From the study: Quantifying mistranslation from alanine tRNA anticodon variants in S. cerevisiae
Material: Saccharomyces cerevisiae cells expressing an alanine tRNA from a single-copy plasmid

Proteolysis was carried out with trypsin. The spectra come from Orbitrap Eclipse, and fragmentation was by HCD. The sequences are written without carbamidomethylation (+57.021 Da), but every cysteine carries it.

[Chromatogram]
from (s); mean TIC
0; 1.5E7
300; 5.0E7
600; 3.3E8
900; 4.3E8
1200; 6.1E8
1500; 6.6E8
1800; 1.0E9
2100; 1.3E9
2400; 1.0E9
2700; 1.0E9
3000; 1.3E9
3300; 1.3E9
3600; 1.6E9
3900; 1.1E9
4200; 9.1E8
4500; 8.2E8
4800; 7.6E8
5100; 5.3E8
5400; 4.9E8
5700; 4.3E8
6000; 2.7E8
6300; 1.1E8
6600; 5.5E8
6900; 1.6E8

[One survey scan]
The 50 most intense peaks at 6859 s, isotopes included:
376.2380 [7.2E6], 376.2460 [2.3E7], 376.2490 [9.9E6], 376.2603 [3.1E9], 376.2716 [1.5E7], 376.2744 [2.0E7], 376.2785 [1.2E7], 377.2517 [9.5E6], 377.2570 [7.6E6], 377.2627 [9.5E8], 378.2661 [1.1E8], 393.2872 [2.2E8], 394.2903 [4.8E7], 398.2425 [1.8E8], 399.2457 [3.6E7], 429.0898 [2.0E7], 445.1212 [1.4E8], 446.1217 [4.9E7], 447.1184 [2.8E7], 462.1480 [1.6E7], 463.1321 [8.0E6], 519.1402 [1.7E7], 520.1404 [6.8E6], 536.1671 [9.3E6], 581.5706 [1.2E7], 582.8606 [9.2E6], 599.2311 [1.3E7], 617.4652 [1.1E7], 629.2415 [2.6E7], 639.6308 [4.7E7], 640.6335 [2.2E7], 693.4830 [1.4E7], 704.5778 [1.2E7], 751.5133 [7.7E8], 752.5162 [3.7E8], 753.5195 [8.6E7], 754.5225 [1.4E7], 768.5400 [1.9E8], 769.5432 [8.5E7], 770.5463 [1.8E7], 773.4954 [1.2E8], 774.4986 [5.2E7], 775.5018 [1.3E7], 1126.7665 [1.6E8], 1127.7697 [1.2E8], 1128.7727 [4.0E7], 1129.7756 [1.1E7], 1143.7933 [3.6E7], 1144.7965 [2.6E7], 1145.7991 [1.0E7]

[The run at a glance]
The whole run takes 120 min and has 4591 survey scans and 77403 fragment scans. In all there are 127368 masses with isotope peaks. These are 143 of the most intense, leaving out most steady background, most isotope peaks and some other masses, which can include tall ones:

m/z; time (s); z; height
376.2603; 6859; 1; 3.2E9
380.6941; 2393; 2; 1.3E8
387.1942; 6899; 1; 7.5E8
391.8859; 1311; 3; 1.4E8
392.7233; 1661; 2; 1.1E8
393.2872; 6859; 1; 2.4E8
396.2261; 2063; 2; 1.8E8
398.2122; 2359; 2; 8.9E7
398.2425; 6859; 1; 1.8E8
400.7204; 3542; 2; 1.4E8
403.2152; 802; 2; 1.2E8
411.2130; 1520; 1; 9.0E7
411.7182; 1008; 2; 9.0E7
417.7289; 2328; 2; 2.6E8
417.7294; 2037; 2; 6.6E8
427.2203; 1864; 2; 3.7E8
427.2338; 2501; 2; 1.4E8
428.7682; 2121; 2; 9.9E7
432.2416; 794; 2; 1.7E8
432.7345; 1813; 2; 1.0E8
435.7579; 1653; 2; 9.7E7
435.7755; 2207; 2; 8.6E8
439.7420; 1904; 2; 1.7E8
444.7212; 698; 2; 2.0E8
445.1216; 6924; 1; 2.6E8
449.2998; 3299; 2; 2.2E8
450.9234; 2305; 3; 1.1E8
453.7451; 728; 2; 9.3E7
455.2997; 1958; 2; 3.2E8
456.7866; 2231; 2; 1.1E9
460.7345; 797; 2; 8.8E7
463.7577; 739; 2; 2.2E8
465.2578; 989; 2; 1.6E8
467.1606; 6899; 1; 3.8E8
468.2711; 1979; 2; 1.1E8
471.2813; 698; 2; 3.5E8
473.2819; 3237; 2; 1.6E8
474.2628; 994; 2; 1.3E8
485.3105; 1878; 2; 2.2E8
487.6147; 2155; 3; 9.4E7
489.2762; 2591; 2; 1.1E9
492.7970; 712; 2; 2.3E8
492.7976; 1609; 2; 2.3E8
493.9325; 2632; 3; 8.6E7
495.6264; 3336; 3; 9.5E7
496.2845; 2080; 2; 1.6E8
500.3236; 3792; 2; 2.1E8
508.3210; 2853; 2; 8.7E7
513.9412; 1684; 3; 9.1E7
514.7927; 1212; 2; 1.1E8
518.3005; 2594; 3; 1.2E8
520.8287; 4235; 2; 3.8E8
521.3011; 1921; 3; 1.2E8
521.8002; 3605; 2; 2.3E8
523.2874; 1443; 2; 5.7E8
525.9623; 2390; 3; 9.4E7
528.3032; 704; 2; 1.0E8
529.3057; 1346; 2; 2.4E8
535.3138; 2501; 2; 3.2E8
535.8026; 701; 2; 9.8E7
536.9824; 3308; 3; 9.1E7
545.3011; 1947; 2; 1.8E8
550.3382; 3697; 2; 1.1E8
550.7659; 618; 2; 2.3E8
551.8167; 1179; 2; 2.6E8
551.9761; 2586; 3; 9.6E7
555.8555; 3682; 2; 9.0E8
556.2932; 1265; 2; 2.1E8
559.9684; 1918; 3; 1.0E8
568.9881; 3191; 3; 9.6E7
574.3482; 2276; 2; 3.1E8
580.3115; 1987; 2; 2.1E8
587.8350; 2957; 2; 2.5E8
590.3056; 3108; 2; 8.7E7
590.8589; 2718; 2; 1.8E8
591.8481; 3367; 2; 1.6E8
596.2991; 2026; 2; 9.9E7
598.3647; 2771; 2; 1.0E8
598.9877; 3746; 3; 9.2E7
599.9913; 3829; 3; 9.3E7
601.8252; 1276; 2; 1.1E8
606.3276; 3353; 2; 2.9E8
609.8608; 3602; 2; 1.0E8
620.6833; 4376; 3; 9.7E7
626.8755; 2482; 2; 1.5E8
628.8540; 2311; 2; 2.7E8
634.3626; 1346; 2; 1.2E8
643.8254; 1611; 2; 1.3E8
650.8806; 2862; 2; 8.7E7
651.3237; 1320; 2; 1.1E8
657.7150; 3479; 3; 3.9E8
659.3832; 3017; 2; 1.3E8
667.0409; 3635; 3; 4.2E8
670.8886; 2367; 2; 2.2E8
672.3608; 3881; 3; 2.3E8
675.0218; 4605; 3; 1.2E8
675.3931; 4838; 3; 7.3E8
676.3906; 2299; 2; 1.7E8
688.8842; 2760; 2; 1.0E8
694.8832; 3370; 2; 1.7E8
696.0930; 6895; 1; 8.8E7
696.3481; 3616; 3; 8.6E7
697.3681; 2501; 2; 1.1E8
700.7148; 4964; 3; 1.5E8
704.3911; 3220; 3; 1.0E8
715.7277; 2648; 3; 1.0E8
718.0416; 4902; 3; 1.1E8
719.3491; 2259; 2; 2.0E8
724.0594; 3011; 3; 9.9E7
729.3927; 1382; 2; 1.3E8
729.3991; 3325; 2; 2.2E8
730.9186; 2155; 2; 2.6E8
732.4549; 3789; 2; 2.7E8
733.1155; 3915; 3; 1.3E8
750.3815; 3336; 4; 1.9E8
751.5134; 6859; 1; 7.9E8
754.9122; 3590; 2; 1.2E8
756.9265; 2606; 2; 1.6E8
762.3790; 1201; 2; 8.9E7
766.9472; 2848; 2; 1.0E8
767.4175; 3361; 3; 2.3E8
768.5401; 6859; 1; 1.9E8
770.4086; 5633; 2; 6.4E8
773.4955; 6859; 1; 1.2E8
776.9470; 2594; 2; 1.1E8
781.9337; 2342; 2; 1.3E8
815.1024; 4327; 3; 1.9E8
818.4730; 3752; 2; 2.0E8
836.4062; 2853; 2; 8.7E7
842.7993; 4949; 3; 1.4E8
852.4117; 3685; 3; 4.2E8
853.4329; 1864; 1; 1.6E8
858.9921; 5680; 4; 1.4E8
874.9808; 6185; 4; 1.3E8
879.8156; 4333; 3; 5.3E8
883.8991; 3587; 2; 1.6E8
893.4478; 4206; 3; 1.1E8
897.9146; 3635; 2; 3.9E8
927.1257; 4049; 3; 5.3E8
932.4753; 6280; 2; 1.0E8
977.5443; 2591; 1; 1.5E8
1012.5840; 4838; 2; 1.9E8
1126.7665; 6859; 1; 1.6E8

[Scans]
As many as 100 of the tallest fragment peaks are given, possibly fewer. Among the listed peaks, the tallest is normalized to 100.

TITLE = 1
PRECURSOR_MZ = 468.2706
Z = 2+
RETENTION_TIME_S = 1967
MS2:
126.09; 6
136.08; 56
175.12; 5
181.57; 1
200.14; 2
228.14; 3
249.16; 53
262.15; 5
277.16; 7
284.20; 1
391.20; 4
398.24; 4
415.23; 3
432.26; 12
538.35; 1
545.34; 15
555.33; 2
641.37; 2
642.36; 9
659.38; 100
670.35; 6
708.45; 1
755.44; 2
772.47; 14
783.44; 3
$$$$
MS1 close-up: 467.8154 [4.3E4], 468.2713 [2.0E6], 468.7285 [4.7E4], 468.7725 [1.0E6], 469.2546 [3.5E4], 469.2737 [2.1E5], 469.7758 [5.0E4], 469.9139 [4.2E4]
Candidates:
  YINLK[Acetyl]SR (0.99)
Protein: Argininosuccinate synthase (ARG1, P22768)
Fragment assignments: 126.09 -> Imm-K(ac)-NH3, 136.08 -> Imm-Y, 175.12 -> y1, 200.14 -> internal IN-CO, 228.14 -> internal IN, 249.16 -> a2, 262.15 -> y2, 277.16 -> b2, 284.20 -> internal LK[Acetyl], 391.20 -> b3, 398.24 -> internal NLK[Acetyl], 415.23 -> y3-NH3, 432.26 -> y3, 545.34 -> y4, 641.37 -> y5-H2O, 642.36 -> y5-NH3, 659.38 -> y5, 755.44 -> y6-NH3, 772.47 -> y6

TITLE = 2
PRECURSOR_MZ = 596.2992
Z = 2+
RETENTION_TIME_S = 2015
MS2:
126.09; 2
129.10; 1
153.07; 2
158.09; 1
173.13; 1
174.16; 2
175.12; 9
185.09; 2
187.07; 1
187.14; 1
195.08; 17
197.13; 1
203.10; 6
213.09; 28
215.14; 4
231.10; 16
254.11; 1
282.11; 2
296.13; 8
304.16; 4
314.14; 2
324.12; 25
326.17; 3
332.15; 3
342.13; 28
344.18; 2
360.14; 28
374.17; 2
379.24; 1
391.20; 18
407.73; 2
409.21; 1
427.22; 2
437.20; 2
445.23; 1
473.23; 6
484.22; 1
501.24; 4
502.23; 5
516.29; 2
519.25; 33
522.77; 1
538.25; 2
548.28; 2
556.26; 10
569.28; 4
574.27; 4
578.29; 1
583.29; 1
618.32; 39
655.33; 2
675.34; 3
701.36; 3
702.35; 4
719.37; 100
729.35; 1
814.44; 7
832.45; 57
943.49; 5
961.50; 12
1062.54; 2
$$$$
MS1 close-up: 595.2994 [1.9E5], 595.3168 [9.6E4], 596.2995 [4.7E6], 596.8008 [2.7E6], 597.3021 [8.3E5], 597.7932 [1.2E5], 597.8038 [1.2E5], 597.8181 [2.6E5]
Candidates:
  [Acetyl]-STELTVQSER (0.99)
Protein: Small ribosomal subunit protein uS17A (RPS11A, P0CX47)
Fragment assignments: 158.09 -> y1-NH3, 175.12 -> y1, 187.14 -> internal LT-CO, 197.13 -> internal LT-H2O, 203.10 -> a2, 213.09 -> b2-H2O, 215.14 -> internal LT, 231.10 -> b2, 304.16 -> y2, 326.17 -> internal TEL-H2O, 332.15 -> a3, 342.13 -> b3-H2O, 344.18 -> internal TEL, 360.14 -> b3, 374.17 -> y3-NH3, 391.20 -> y3, 407.73 -> y7-H2O(2+), 445.23 -> a4, 473.23 -> b4, 501.24 -> y4-H2O, 502.23 -> y4-NH3, 519.25 -> y4, 522.77 -> y9-H2O(2+), 556.26 -> b5-H2O, 574.27 -> b5, 618.32 -> y5, 655.33 -> b6-H2O, 701.36 -> y6-H2O, 702.35 -> y6-NH3, 719.37 -> y6, 814.44 -> y7-H2O, 832.45 -> y7, 943.49 -> y8-H2O, 961.50 -> y8, 1062.54 -> y9

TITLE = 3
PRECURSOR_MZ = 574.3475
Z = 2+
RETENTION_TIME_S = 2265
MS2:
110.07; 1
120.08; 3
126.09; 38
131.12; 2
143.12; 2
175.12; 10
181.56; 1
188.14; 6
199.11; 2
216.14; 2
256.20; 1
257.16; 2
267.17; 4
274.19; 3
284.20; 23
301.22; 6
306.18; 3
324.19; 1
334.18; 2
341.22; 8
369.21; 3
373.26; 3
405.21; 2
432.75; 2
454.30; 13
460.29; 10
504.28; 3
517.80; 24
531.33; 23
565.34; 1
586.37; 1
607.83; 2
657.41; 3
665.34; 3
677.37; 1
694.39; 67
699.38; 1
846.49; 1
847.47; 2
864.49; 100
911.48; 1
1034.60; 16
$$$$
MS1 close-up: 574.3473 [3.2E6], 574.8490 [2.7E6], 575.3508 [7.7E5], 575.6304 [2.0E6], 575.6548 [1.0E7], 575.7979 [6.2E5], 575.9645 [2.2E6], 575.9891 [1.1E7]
Candidates:
  IK[Acetyl]K[Acetyl]YASVVR (0.90)
Protein: Large ribosomal subunit protein uL3 (RPL3, P14126)
Fragment assignments: 126.09 -> Imm-K(ac)-NH3, 143.12 -> Imm-K(ac), 175.12 -> y1, 256.20 -> a2, 257.16 -> y2-NH3, 267.17 -> b2-NH3, 274.19 -> y2, 284.20 -> b2, 306.18 -> internal K[Acetyl]Y-CO, 334.18 -> internal K[Acetyl]Y, 341.22 -> internal K[Acetyl]K[Acetyl], 373.26 -> y3, 405.21 -> internal K[Acetyl]YA, 432.75 -> y7(2+), 454.30 -> b3, 460.29 -> y4, 504.28 -> internal K[Acetyl]K[Acetyl]Y, 517.80 -> y8(2+), 531.33 -> y5, 565.34 -> precursor-H2O(2+), 677.37 -> y6-NH3, 694.39 -> y6, 846.49 -> y7-H2O, 847.47 -> y7-NH3, 864.49 -> y7, 1034.60 -> y8

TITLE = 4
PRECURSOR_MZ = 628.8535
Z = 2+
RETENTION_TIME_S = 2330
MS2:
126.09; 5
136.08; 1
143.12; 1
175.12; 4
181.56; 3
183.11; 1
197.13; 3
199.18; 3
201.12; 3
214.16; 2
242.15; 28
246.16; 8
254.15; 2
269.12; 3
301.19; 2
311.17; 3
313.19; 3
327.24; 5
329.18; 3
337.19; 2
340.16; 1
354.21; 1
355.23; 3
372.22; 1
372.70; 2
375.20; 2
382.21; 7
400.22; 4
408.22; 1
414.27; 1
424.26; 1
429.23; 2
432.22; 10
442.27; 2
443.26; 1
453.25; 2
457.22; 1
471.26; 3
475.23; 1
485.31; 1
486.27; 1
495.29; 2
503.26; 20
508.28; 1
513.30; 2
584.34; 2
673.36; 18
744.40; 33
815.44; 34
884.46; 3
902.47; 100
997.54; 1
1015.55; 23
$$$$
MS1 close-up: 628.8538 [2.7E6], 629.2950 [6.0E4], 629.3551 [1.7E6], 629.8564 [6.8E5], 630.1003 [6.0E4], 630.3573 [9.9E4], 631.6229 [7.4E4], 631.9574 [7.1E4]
Candidates:
  AGIISAAK[Acetyl]AGEAR (0.99)
Protein: Elongation factor 2 (EFT1, P32324)
Fragment assignments: 126.09 -> Imm-K(ac)-NH3, 143.12 -> Imm-K(ac), 175.12 -> y1, 183.11 -> internal IS-H2O, 201.12 -> internal IS, 214.16 -> a3, 242.15 -> b3, 246.16 -> y2, 313.19 -> internal AAK[Acetyl], 327.24 -> a4, 337.19 -> y6(2+), 355.23 -> b4, 372.70 -> y7(2+), 375.20 -> y3, 400.22 -> internal SAAK[Acetyl], 408.22 -> y8(2+), 414.27 -> a5, 424.26 -> b5-H2O, 432.22 -> y4, 442.27 -> b5, 485.31 -> a6, 495.29 -> b6-H2O, 503.26 -> y5, 508.28 -> y10(2+), 513.30 -> b6, 584.34 -> b7, 673.36 -> y6, 744.40 -> y7, 815.44 -> y8, 884.46 -> y9-H2O, 902.47 -> y9, 997.54 -> y10-H2O, 1015.55 -> y10

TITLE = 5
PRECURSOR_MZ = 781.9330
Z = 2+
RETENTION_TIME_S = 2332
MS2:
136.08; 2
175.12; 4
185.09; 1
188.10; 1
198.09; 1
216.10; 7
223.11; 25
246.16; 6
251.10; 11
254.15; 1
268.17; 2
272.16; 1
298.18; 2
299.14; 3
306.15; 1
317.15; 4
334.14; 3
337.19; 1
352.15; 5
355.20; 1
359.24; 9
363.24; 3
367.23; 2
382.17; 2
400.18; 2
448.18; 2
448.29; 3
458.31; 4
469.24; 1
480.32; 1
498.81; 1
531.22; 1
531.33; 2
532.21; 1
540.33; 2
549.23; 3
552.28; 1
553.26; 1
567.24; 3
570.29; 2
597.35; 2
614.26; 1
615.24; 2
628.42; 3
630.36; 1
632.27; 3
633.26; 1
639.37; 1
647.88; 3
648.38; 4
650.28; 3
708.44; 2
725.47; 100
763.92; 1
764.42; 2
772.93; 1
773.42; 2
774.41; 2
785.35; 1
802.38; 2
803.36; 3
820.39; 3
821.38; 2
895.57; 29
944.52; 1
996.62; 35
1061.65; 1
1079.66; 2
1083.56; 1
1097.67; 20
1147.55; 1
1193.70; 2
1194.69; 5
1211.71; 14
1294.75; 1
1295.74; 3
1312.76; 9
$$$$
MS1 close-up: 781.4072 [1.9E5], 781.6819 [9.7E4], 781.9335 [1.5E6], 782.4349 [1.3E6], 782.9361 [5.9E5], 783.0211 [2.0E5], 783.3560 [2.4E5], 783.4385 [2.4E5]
Candidates:
  SYTNTTK[Acetyl]PK[Acetyl]VIAR (0.90)
Protein: Transposon Ty1-JR1 Gag-Pol polyprotein (TY1B-JR1, P47098) (or a close relative)
Fragment assignments: 136.08 -> Imm-Y, 175.12 -> y1, 188.10 -> internal TN-CO, 198.09 -> internal TN-H2O, 216.10 -> internal TN, 223.11 -> a2, 246.16 -> y2, 251.10 -> b2, 254.15 -> internal TK[Acetyl]-H2O, 268.17 -> internal K[Acetyl]P, 272.16 -> internal TK[Acetyl], 299.14 -> internal TNT-H2O, 317.15 -> internal TNT, 334.14 -> b3-H2O, 352.15 -> b3, 359.24 -> y3, 363.24 -> y6(2+), 367.23 -> internal PK[Acetyl]V, 448.18 -> b4-H2O, 448.29 -> y7(2+), 458.31 -> y4, 480.32 -> internal PK[Acetyl]VI, 498.81 -> y8(2+), 540.33 -> y9-H2O(2+), 549.23 -> b5-H2O, 567.24 -> b5, 597.35 -> y10-H2O(2+), 628.42 -> y5, 647.88 -> y11-H2O(2+), 648.38 -> y11-NH3(2+), 650.28 -> b6-H2O, 708.44 -> y6-NH3, 725.47 -> y6, 772.93 -> precursor-H2O(2+), 773.42 -> precursor-NH3(2+), 820.39 -> b7-H2O, 821.38 -> b7-NH3, 895.57 -> y7, 996.62 -> y8, 1079.66 -> y9-H2O, 1097.67 -> y9, 1193.70 -> y10-H2O, 1194.69 -> y10-NH3, 1211.71 -> y10, 1294.75 -> y11-H2O, 1295.74 -> y11-NH3, 1312.76 -> y11

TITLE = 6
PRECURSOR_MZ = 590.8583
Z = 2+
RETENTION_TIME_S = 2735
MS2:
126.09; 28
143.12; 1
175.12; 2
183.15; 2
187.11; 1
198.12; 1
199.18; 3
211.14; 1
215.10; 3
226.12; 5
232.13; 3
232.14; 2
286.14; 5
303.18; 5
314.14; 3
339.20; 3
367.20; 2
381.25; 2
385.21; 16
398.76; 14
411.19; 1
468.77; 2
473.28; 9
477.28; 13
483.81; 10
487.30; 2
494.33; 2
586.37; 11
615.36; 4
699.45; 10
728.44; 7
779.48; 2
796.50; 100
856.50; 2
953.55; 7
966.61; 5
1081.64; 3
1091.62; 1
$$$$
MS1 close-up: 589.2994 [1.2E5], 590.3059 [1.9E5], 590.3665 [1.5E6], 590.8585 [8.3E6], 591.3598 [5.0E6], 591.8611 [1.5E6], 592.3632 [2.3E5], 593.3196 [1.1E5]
Candidates:
  VDK[Acetyl]PLLK[Acetyl]AGR (0.90)
Protein: Large ribosomal subunit protein uL2B (RPL2B, P0CX46)
Fragment assignments: 126.09 -> Imm-K(ac)-NH3, 143.12 -> Imm-K(ac), 175.12 -> y1, 183.15 -> internal PL-CO, 187.11 -> a2, 211.14 -> internal PL, 215.10 -> b2, 232.14 -> y2, 286.14 -> internal DK[Acetyl], 303.18 -> y3, 367.20 -> b3-H2O, 381.25 -> internal K[Acetyl]PL, 385.21 -> b3, 398.76 -> y7(2+), 473.28 -> y4, 483.81 -> y8(2+), 494.33 -> internal K[Acetyl]PLL, 586.37 -> y5, 699.45 -> y6, 779.48 -> y7-NH3, 796.50 -> y7, 966.61 -> y8, 1081.64 -> y9

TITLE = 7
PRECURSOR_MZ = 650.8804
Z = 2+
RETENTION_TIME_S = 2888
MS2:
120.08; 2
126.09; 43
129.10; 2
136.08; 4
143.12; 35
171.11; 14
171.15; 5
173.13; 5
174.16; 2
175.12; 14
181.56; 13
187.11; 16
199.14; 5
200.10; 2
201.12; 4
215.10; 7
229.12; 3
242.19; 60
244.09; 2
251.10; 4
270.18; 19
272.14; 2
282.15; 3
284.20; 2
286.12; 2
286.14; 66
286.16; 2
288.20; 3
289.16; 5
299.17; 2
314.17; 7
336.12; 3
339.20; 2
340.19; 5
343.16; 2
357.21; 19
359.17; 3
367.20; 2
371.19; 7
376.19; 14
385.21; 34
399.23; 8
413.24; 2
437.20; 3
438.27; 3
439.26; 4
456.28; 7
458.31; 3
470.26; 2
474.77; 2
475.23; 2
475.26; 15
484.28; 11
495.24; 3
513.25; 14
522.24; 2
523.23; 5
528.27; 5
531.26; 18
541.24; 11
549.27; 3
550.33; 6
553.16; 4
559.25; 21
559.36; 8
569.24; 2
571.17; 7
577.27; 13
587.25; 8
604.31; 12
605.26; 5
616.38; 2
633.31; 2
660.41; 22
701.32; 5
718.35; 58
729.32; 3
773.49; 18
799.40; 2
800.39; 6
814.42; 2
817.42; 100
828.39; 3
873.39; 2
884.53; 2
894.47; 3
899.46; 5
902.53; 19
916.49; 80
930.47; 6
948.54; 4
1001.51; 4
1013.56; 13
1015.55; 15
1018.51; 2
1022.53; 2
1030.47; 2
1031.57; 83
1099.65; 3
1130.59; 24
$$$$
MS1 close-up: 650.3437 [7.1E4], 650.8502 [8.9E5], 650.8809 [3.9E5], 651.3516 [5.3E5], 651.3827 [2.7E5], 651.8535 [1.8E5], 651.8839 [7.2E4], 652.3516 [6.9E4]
Candidates:
  K[Acetyl]VEELTTK[Acetyl]LR (0.90)
Protein: ATP-dependent RNA helicase eIF4A (TIF1, P10081)
Fragment assignments: 126.09 -> Imm-K(ac)-NH3, 143.12 -> a1, 175.12 -> y1, 242.19 -> a2, 270.18 -> b2, 288.20 -> y2, 399.23 -> b3, 458.31 -> y3, 528.27 -> b4, 559.36 -> y4, 660.41 -> y5, 773.49 -> y6, 884.53 -> y7-H2O, 902.53 -> y7, 1031.57 -> y8

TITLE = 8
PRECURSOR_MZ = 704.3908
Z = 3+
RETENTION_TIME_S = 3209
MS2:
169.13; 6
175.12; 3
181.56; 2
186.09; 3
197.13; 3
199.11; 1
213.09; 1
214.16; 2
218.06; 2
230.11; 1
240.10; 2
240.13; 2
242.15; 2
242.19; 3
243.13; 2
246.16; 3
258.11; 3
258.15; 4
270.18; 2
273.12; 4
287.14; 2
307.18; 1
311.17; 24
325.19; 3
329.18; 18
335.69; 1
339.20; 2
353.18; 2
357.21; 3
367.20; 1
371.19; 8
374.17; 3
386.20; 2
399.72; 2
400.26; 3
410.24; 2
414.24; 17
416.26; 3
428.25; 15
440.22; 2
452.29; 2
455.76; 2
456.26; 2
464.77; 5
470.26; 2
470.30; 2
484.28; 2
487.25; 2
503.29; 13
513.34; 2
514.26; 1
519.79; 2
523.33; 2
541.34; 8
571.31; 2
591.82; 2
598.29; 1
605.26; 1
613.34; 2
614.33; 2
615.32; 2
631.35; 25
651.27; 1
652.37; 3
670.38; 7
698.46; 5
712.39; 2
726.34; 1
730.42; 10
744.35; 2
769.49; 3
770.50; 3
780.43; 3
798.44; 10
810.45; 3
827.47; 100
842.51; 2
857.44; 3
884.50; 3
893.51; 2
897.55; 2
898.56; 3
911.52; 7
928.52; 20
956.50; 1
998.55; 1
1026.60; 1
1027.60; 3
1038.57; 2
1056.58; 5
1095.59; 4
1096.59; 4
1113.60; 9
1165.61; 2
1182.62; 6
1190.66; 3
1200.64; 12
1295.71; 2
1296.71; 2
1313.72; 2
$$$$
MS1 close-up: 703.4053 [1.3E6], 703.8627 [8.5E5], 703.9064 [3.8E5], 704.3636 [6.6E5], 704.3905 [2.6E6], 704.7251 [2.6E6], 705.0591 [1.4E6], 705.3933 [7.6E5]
Candidates:
  ASK[Acetyl]VLEQLSGQTPVQSK[Acetyl]AR (0.90)
Protein: Large ribosomal subunit protein uL5A (RPL11A, P0C0W9) (or a close relative)
Fragment assignments: 169.13 -> internal PV-CO, 175.12 -> y1, 186.09 -> internal GQ, 197.13 -> internal PV, 199.11 -> internal TP, 214.16 -> internal QL-CO, 230.11 -> internal QT, 240.10 -> internal EQ-H2O, 240.13 -> internal SK[Acetyl]-H2O, 242.15 -> internal QL, 242.19 -> internal K[Acetyl]V-CO, 243.13 -> internal LE, 246.16 -> y2, 258.11 -> internal EQ, 258.15 -> internal SK[Acetyl], 270.18 -> internal K[Acetyl]V, 273.12 -> internal SGQ, 287.14 -> internal GQT, 307.18 -> y5-H2O(2+), 311.17 -> b3-H2O, 325.19 -> internal PVQ, 329.18 -> b3, 335.69 -> b6(2+), 339.20 -> internal SK[Acetyl]V-H2O, 353.18 -> internal LEQ-H2O, 357.21 -> internal SK[Acetyl]V, 371.19 -> internal LEQ, 374.17 -> internal SGQT, 386.20 -> internal QSK[Acetyl], 399.72 -> b7(2+), 400.26 -> a4, 410.24 -> b4-H2O, 414.24 -> y7(2+), 416.26 -> y3, 428.25 -> b4, 455.76 -> y8-H2O(2+), 456.26 -> b8(2+), 464.77 -> y8(2+), 470.26 -> internal VLEQ, 470.30 -> internal SK[Acetyl]VL, 484.28 -> internal LEQL, 503.29 -> y4, 513.34 -> a5, 519.79 -> y9-H2O(2+), 523.33 -> b5-H2O, 541.34 -> b5, 591.82 -> y11-H2O(2+), 613.34 -> y5-H2O, 614.33 -> y5-NH3, 631.35 -> y5, 652.37 -> b6-H2O, 670.38 -> b6, 712.39 -> y13-H2O(2+), 730.42 -> y6, 780.43 -> b7-H2O, 798.44 -> b7, 810.45 -> y7-NH3, 827.47 -> y7, 893.51 -> b8-H2O, 911.52 -> b8, 928.52 -> y8, 998.55 -> b9, 1038.57 -> y9-H2O, 1056.58 -> y9, 1095.59 -> y10-H2O, 1096.59 -> y10-NH3, 1113.60 -> y10, 1182.62 -> y11-H2O, 1200.64 -> y11, 1295.71 -> y12-H2O, 1296.71 -> y12-H2O 13C, 1313.72 -> y12

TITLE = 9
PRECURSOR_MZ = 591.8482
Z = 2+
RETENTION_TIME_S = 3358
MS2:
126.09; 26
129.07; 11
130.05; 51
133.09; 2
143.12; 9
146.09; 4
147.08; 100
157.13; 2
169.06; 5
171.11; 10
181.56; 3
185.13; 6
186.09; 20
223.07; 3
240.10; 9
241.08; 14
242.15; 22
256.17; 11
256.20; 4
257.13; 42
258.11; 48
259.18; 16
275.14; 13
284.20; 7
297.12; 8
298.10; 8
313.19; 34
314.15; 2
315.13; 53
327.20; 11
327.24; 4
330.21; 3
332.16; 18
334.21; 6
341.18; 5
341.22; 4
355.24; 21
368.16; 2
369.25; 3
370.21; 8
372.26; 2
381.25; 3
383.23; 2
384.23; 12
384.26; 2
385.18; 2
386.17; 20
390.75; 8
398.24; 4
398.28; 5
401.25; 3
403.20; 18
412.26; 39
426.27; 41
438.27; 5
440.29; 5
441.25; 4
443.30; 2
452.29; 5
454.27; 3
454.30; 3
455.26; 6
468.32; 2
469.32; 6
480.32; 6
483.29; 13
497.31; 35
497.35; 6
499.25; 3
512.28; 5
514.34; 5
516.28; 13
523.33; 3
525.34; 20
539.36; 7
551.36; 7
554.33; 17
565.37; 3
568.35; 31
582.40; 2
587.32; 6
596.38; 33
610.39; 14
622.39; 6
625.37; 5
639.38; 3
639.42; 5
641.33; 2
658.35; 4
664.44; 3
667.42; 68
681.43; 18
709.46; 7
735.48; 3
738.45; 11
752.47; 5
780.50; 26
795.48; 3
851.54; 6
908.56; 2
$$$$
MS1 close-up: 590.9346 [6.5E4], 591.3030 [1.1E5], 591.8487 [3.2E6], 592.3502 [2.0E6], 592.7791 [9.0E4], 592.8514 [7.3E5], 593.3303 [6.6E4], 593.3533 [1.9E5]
Candidates:
  VAAK[Acetyl]IAALAGQQ (0.99)
Protein: Large ribosomal subunit protein uL18 (RPL5, P26321)
Fragment assignments: 126.09 -> Imm-K(ac)-NH3, 129.07 -> y1-H2O, 130.05 -> y1-NH3, 143.12 -> a2, 147.08 -> y1, 157.13 -> internal IA-CO, 171.11 -> b2, 185.13 -> internal IA, 186.09 -> internal GQ, 242.15 -> b3, 256.17 -> internal IAA, 256.20 -> internal K[Acetyl]I-CO, 257.13 -> y2-H2O, 258.11 -> y2-NH3, 275.14 -> y2, 284.20 -> internal K[Acetyl]I, 313.19 -> internal AAK[Acetyl], 314.15 -> y3-H2O, 315.13 -> y3-NH3, 327.20 -> internal AALA, 332.16 -> y3, 334.21 -> b7(2+), 355.24 -> internal AK[Acetyl]I, 369.25 -> internal IAAL, 370.21 -> internal LAGQ, 384.26 -> a4, 385.18 -> y4-H2O, 386.17 -> y4-NH3, 390.75 -> b8(2+), 403.20 -> y4, 412.26 -> b4, 426.27 -> b9(2+), 497.35 -> a5, 499.25 -> y5-NH3, 516.28 -> y5, 525.34 -> b5, 587.32 -> y6, 596.38 -> b6, 639.42 -> a7, 641.33 -> y7-NH3, 658.35 -> y7, 667.42 -> b7, 780.50 -> b8, 851.54 -> b9, 908.56 -> b10

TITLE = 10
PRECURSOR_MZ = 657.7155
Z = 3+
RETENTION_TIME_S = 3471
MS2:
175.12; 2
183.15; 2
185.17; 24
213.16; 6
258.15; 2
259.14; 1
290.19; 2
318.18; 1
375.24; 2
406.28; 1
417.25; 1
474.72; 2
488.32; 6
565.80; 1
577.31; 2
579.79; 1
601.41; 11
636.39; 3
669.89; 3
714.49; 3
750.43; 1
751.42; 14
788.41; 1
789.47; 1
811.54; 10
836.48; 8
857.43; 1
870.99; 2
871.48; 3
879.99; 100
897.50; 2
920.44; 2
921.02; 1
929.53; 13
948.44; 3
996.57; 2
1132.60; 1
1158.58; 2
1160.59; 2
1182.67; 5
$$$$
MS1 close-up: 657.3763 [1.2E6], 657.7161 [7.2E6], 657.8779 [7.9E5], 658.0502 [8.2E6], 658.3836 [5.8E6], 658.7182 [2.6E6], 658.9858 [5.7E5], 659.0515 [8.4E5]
Candidates:
  LVSK[Acetyl]YRPNCPIILVTR (0.99)
Protein: Pyruvate kinase 1 (CDC19, P00549)
Fragment assignments: 175.12 -> y1, 185.17 -> a2, 213.16 -> b2, 258.15 -> internal SK[Acetyl], 259.14 -> y2-NH3, 375.24 -> y3, 406.28 -> y7(2+), 488.32 -> y4, 577.31 -> internal SK[Acetyl]YR, 601.41 -> y5, 669.89 -> y11(2+), 714.49 -> y6, 751.42 -> y12(2+), 789.47 -> b6, 811.54 -> y7, 836.48 -> y13(2+), 870.99 -> y14-H2O(2+), 871.48 -> y14-NH3(2+), 879.99 -> y14(2+), 921.02 -> y15-NH3(2+), 929.53 -> y15(2+), 1132.60 -> a9, 1160.59 -> b9, 1182.67 -> y10

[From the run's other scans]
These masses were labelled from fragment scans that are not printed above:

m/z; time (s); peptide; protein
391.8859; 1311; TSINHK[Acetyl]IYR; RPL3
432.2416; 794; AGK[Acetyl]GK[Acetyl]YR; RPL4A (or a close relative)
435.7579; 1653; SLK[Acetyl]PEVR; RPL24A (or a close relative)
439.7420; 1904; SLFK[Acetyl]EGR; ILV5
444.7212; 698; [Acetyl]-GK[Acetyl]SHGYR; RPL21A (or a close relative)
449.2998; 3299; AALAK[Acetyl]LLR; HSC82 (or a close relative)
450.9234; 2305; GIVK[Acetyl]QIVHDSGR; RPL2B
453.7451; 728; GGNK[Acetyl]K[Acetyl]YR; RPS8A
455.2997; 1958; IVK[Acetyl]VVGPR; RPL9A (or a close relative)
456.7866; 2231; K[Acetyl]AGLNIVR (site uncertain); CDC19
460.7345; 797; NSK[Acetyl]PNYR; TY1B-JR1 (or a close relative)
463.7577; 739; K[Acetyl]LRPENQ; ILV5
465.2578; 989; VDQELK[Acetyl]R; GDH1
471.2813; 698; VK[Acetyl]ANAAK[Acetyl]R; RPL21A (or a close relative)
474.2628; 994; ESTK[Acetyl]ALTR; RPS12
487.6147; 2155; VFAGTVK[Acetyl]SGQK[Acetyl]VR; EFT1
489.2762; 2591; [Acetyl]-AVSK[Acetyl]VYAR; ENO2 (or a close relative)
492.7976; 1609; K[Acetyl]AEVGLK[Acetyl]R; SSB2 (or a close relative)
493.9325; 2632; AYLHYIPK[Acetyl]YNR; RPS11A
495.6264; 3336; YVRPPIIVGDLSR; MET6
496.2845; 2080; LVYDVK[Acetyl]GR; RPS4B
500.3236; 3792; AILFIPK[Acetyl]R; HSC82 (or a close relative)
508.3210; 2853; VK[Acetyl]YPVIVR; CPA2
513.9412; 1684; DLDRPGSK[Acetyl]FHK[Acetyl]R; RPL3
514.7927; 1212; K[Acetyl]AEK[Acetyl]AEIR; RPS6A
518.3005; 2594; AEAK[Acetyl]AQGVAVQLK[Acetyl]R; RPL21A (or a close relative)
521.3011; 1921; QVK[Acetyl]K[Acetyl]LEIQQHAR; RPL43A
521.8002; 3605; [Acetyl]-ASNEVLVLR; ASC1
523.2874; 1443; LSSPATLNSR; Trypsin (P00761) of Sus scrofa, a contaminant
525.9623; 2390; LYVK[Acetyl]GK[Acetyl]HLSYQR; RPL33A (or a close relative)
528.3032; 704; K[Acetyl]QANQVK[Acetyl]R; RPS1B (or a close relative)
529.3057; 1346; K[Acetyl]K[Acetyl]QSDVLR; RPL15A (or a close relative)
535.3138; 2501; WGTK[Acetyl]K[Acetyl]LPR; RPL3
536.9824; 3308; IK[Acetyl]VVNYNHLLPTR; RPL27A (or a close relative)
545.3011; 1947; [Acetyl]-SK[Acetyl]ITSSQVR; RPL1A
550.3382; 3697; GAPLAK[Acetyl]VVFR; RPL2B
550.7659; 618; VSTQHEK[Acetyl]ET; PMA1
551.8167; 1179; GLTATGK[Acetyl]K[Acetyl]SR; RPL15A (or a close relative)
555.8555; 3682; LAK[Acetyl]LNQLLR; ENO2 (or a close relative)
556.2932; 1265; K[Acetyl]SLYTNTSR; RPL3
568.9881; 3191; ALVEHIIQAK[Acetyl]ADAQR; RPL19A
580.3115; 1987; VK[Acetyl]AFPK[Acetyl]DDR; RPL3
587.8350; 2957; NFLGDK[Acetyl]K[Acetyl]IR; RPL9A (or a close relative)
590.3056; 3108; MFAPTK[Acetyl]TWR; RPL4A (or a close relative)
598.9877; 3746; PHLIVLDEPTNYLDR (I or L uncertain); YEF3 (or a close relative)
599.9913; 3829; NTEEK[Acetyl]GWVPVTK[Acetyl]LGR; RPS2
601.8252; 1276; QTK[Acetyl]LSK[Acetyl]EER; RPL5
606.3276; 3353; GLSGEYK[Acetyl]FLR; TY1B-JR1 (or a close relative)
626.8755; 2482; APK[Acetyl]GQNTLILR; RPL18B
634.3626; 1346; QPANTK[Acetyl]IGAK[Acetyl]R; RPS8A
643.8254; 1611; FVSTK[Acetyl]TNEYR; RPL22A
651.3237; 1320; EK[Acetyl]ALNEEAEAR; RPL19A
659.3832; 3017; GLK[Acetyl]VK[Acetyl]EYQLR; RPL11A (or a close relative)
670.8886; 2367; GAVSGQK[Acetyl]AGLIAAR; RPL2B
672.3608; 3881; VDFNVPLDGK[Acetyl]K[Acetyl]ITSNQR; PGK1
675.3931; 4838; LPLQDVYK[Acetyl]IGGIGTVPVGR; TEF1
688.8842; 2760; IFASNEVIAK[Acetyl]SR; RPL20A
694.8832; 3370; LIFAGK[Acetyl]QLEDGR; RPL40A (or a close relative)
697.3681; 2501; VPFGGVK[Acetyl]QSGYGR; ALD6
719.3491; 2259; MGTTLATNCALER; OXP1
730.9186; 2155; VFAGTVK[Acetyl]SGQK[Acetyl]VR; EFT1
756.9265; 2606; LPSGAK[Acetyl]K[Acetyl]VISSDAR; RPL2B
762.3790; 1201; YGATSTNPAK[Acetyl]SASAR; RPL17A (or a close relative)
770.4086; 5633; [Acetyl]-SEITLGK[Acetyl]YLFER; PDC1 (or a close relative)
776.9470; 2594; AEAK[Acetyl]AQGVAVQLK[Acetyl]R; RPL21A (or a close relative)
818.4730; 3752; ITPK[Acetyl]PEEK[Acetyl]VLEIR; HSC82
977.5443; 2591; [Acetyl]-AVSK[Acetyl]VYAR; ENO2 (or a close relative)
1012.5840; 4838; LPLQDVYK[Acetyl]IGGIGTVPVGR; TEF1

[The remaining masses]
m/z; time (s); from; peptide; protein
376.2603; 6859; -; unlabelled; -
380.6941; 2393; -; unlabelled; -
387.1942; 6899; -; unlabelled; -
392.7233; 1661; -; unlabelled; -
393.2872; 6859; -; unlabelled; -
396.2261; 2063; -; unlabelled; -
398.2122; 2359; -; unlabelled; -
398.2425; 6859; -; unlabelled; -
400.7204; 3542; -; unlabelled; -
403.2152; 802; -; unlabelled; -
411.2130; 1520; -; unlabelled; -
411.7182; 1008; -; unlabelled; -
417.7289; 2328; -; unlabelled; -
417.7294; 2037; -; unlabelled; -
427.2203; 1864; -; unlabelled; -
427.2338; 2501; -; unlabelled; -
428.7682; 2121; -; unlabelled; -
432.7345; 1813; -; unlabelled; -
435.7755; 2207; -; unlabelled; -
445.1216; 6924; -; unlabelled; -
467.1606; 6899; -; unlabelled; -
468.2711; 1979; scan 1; YINLK[Acetyl]SR; ARG1
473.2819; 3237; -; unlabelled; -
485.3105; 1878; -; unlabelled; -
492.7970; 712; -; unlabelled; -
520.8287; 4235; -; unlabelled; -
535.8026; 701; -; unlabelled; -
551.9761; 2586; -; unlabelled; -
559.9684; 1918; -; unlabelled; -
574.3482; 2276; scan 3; IK[Acetyl]K[Acetyl]YASVVR; RPL3
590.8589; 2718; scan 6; VDK[Acetyl]PLLK[Acetyl]AGR; RPL2B
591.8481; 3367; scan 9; VAAK[Acetyl]IAALAGQQ; RPL5
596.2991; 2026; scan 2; [Acetyl]-STELTVQSER; RPS11A
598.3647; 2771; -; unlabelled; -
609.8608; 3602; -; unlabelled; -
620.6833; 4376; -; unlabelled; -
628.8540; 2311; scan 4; AGIISAAK[Acetyl]AGEAR; EFT1
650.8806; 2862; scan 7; K[Acetyl]VEELTTK[Acetyl]LR; TIF1
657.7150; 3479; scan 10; LVSK[Acetyl]YRPNCPIILVTR; CDC19
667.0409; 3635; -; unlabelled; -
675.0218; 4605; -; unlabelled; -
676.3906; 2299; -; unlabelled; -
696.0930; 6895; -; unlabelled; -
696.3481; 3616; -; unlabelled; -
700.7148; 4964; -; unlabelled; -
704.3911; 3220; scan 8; ASK[Acetyl]VLEQLSGQTPVQSK[Acetyl]AR; RPL11A (or a close relative)
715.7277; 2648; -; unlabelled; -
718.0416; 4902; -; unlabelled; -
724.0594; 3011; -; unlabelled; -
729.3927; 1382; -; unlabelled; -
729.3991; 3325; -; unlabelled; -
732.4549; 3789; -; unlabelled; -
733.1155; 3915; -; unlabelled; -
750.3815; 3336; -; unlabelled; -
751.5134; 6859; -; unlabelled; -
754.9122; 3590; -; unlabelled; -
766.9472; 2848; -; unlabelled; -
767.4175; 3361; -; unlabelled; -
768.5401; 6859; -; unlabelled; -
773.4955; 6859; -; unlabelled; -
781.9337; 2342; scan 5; SYTNTTK[Acetyl]PK[Acetyl]VIAR; TY1B-JR1 (or a close relative)
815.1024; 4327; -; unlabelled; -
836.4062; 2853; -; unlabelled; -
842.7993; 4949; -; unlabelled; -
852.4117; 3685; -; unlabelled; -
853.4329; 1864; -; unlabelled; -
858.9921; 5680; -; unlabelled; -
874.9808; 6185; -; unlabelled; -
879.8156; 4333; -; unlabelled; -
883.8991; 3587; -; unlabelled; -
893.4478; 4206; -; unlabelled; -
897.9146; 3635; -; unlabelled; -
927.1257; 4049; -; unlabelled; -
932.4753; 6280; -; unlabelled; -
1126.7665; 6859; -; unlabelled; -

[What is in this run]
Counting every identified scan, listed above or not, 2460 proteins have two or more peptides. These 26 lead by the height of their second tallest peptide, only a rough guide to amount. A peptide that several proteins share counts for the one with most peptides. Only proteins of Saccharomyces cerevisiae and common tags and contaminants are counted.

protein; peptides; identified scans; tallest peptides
Enolase 2 (ENO2, P00925); 34; 111; 1.1E9 1.1E9 9.0E8
Trypsin (P00761, Sus scrofa), a common contaminant; 16; 86; 9.3E8 8.9E8 5.7E8
Alcohol dehydrogenase 1 (ADH1, P00330); 17; 37; 8.4E8 8.3E8 2.7E6
Pyruvate kinase 1 (CDC19, P00549); 64; 180; 1.1E9 5.8E8 5.6E8
Elongation factor 1-alpha (TEF1, P02994); 39; 198; 7.3E8 4.8E8 4.1E8
Pyruvate decarboxylase isozyme 1 (PDC1, P06169); 53; 211; 6.4E8 3.5E8 3.6E7
Large ribosomal subunit protein uL3 (RPL3, P14126); 35; 156; 3.2E8 3.1E8 2.1E8
Glyceraldehyde-3-phosphate dehydrogenase 3 (TDH3, P00359); 36; 104; 1.5E9 3.1E8 1.1E7
Heat shock protein SSA2 (SSA2, P10592); 33; 67; 3.0E8 2.8E8 2.0E8
Elongation factor 2 (EFT1, P32324); 61; 279; 2.7E8 2.6E8 1.3E8
Large ribosomal subunit protein uL6A (RPL9A, P05738); 11; 76; 3.2E8 2.5E8 3.5E7
Large ribosomal subunit protein eL15A (RPL15A, P05748); 18; 52; 2.6E8 2.4E8 1.6E8
Ribosome-associated molecular chaperone SSB2 (SSB2, P40150); 30; 103; 2.6E8 2.3E8 2.1E8
Plasma membrane ATPase 1 (PMA1, P05030); 38; 201; 2.3E8 2.2E8 2.0E8
Large ribosomal subunit protein uL2B (RPL2B, P0CX46); 26; 67; 3.2E8 2.2E8 1.8E8
ATP-dependent molecular chaperone HSC82 (HSC82, P15108); 36; 111; 2.2E8 2.1E8 2.0E8
Small ribosomal subunit protein RACK1 (ASC1, P38011); 17; 40; 2.3E8 2.0E8 2.6E7
Large ribosomal subunit protein eL21A (RPL21A, Q02753) (or a close relative); 6; 28; 3.5E8 2.0E8 1.2E8
Ketol-acid reductoisomerase, mitochondrial (ILV5, P06168); 23; 58; 2.2E8 1.7E8 1.5E8
Small ribosomal subunit protein uS11A (RPS14A, P06367); 10; 41; 2.8E8 1.7E8 1.6E8
Large ribosomal subunit protein eL18B (RPL18B, P0CX50); 17; 167; 2.2E8 1.5E8 2.9E7
ATP-dependent RNA helicase eIF4A (TIF1, P10081); 20; 86; 1.6E8 1.5E8 1.0E8
Transposon Ty1-JR1 Gag-Pol polyprotein (TY1B-JR1, P47098) (or a close relative); 45; 94; 2.9E8 1.3E8 8.8E7
Large ribosomal subunit protein uL5A (RPL11A, P0C0W9); 10; 29; 1.4E8 1.3E8 1.0E8
Small ribosomal subunit protein eS8A (RPS8A, P0CX39); 12; 79; 2.9E8 1.2E8 9.3E7
Large ribosomal subunit protein uL4A (RPL4A, P10664) (or a close relative); 24; 92; 1.7E8 1.1E8 8.7E7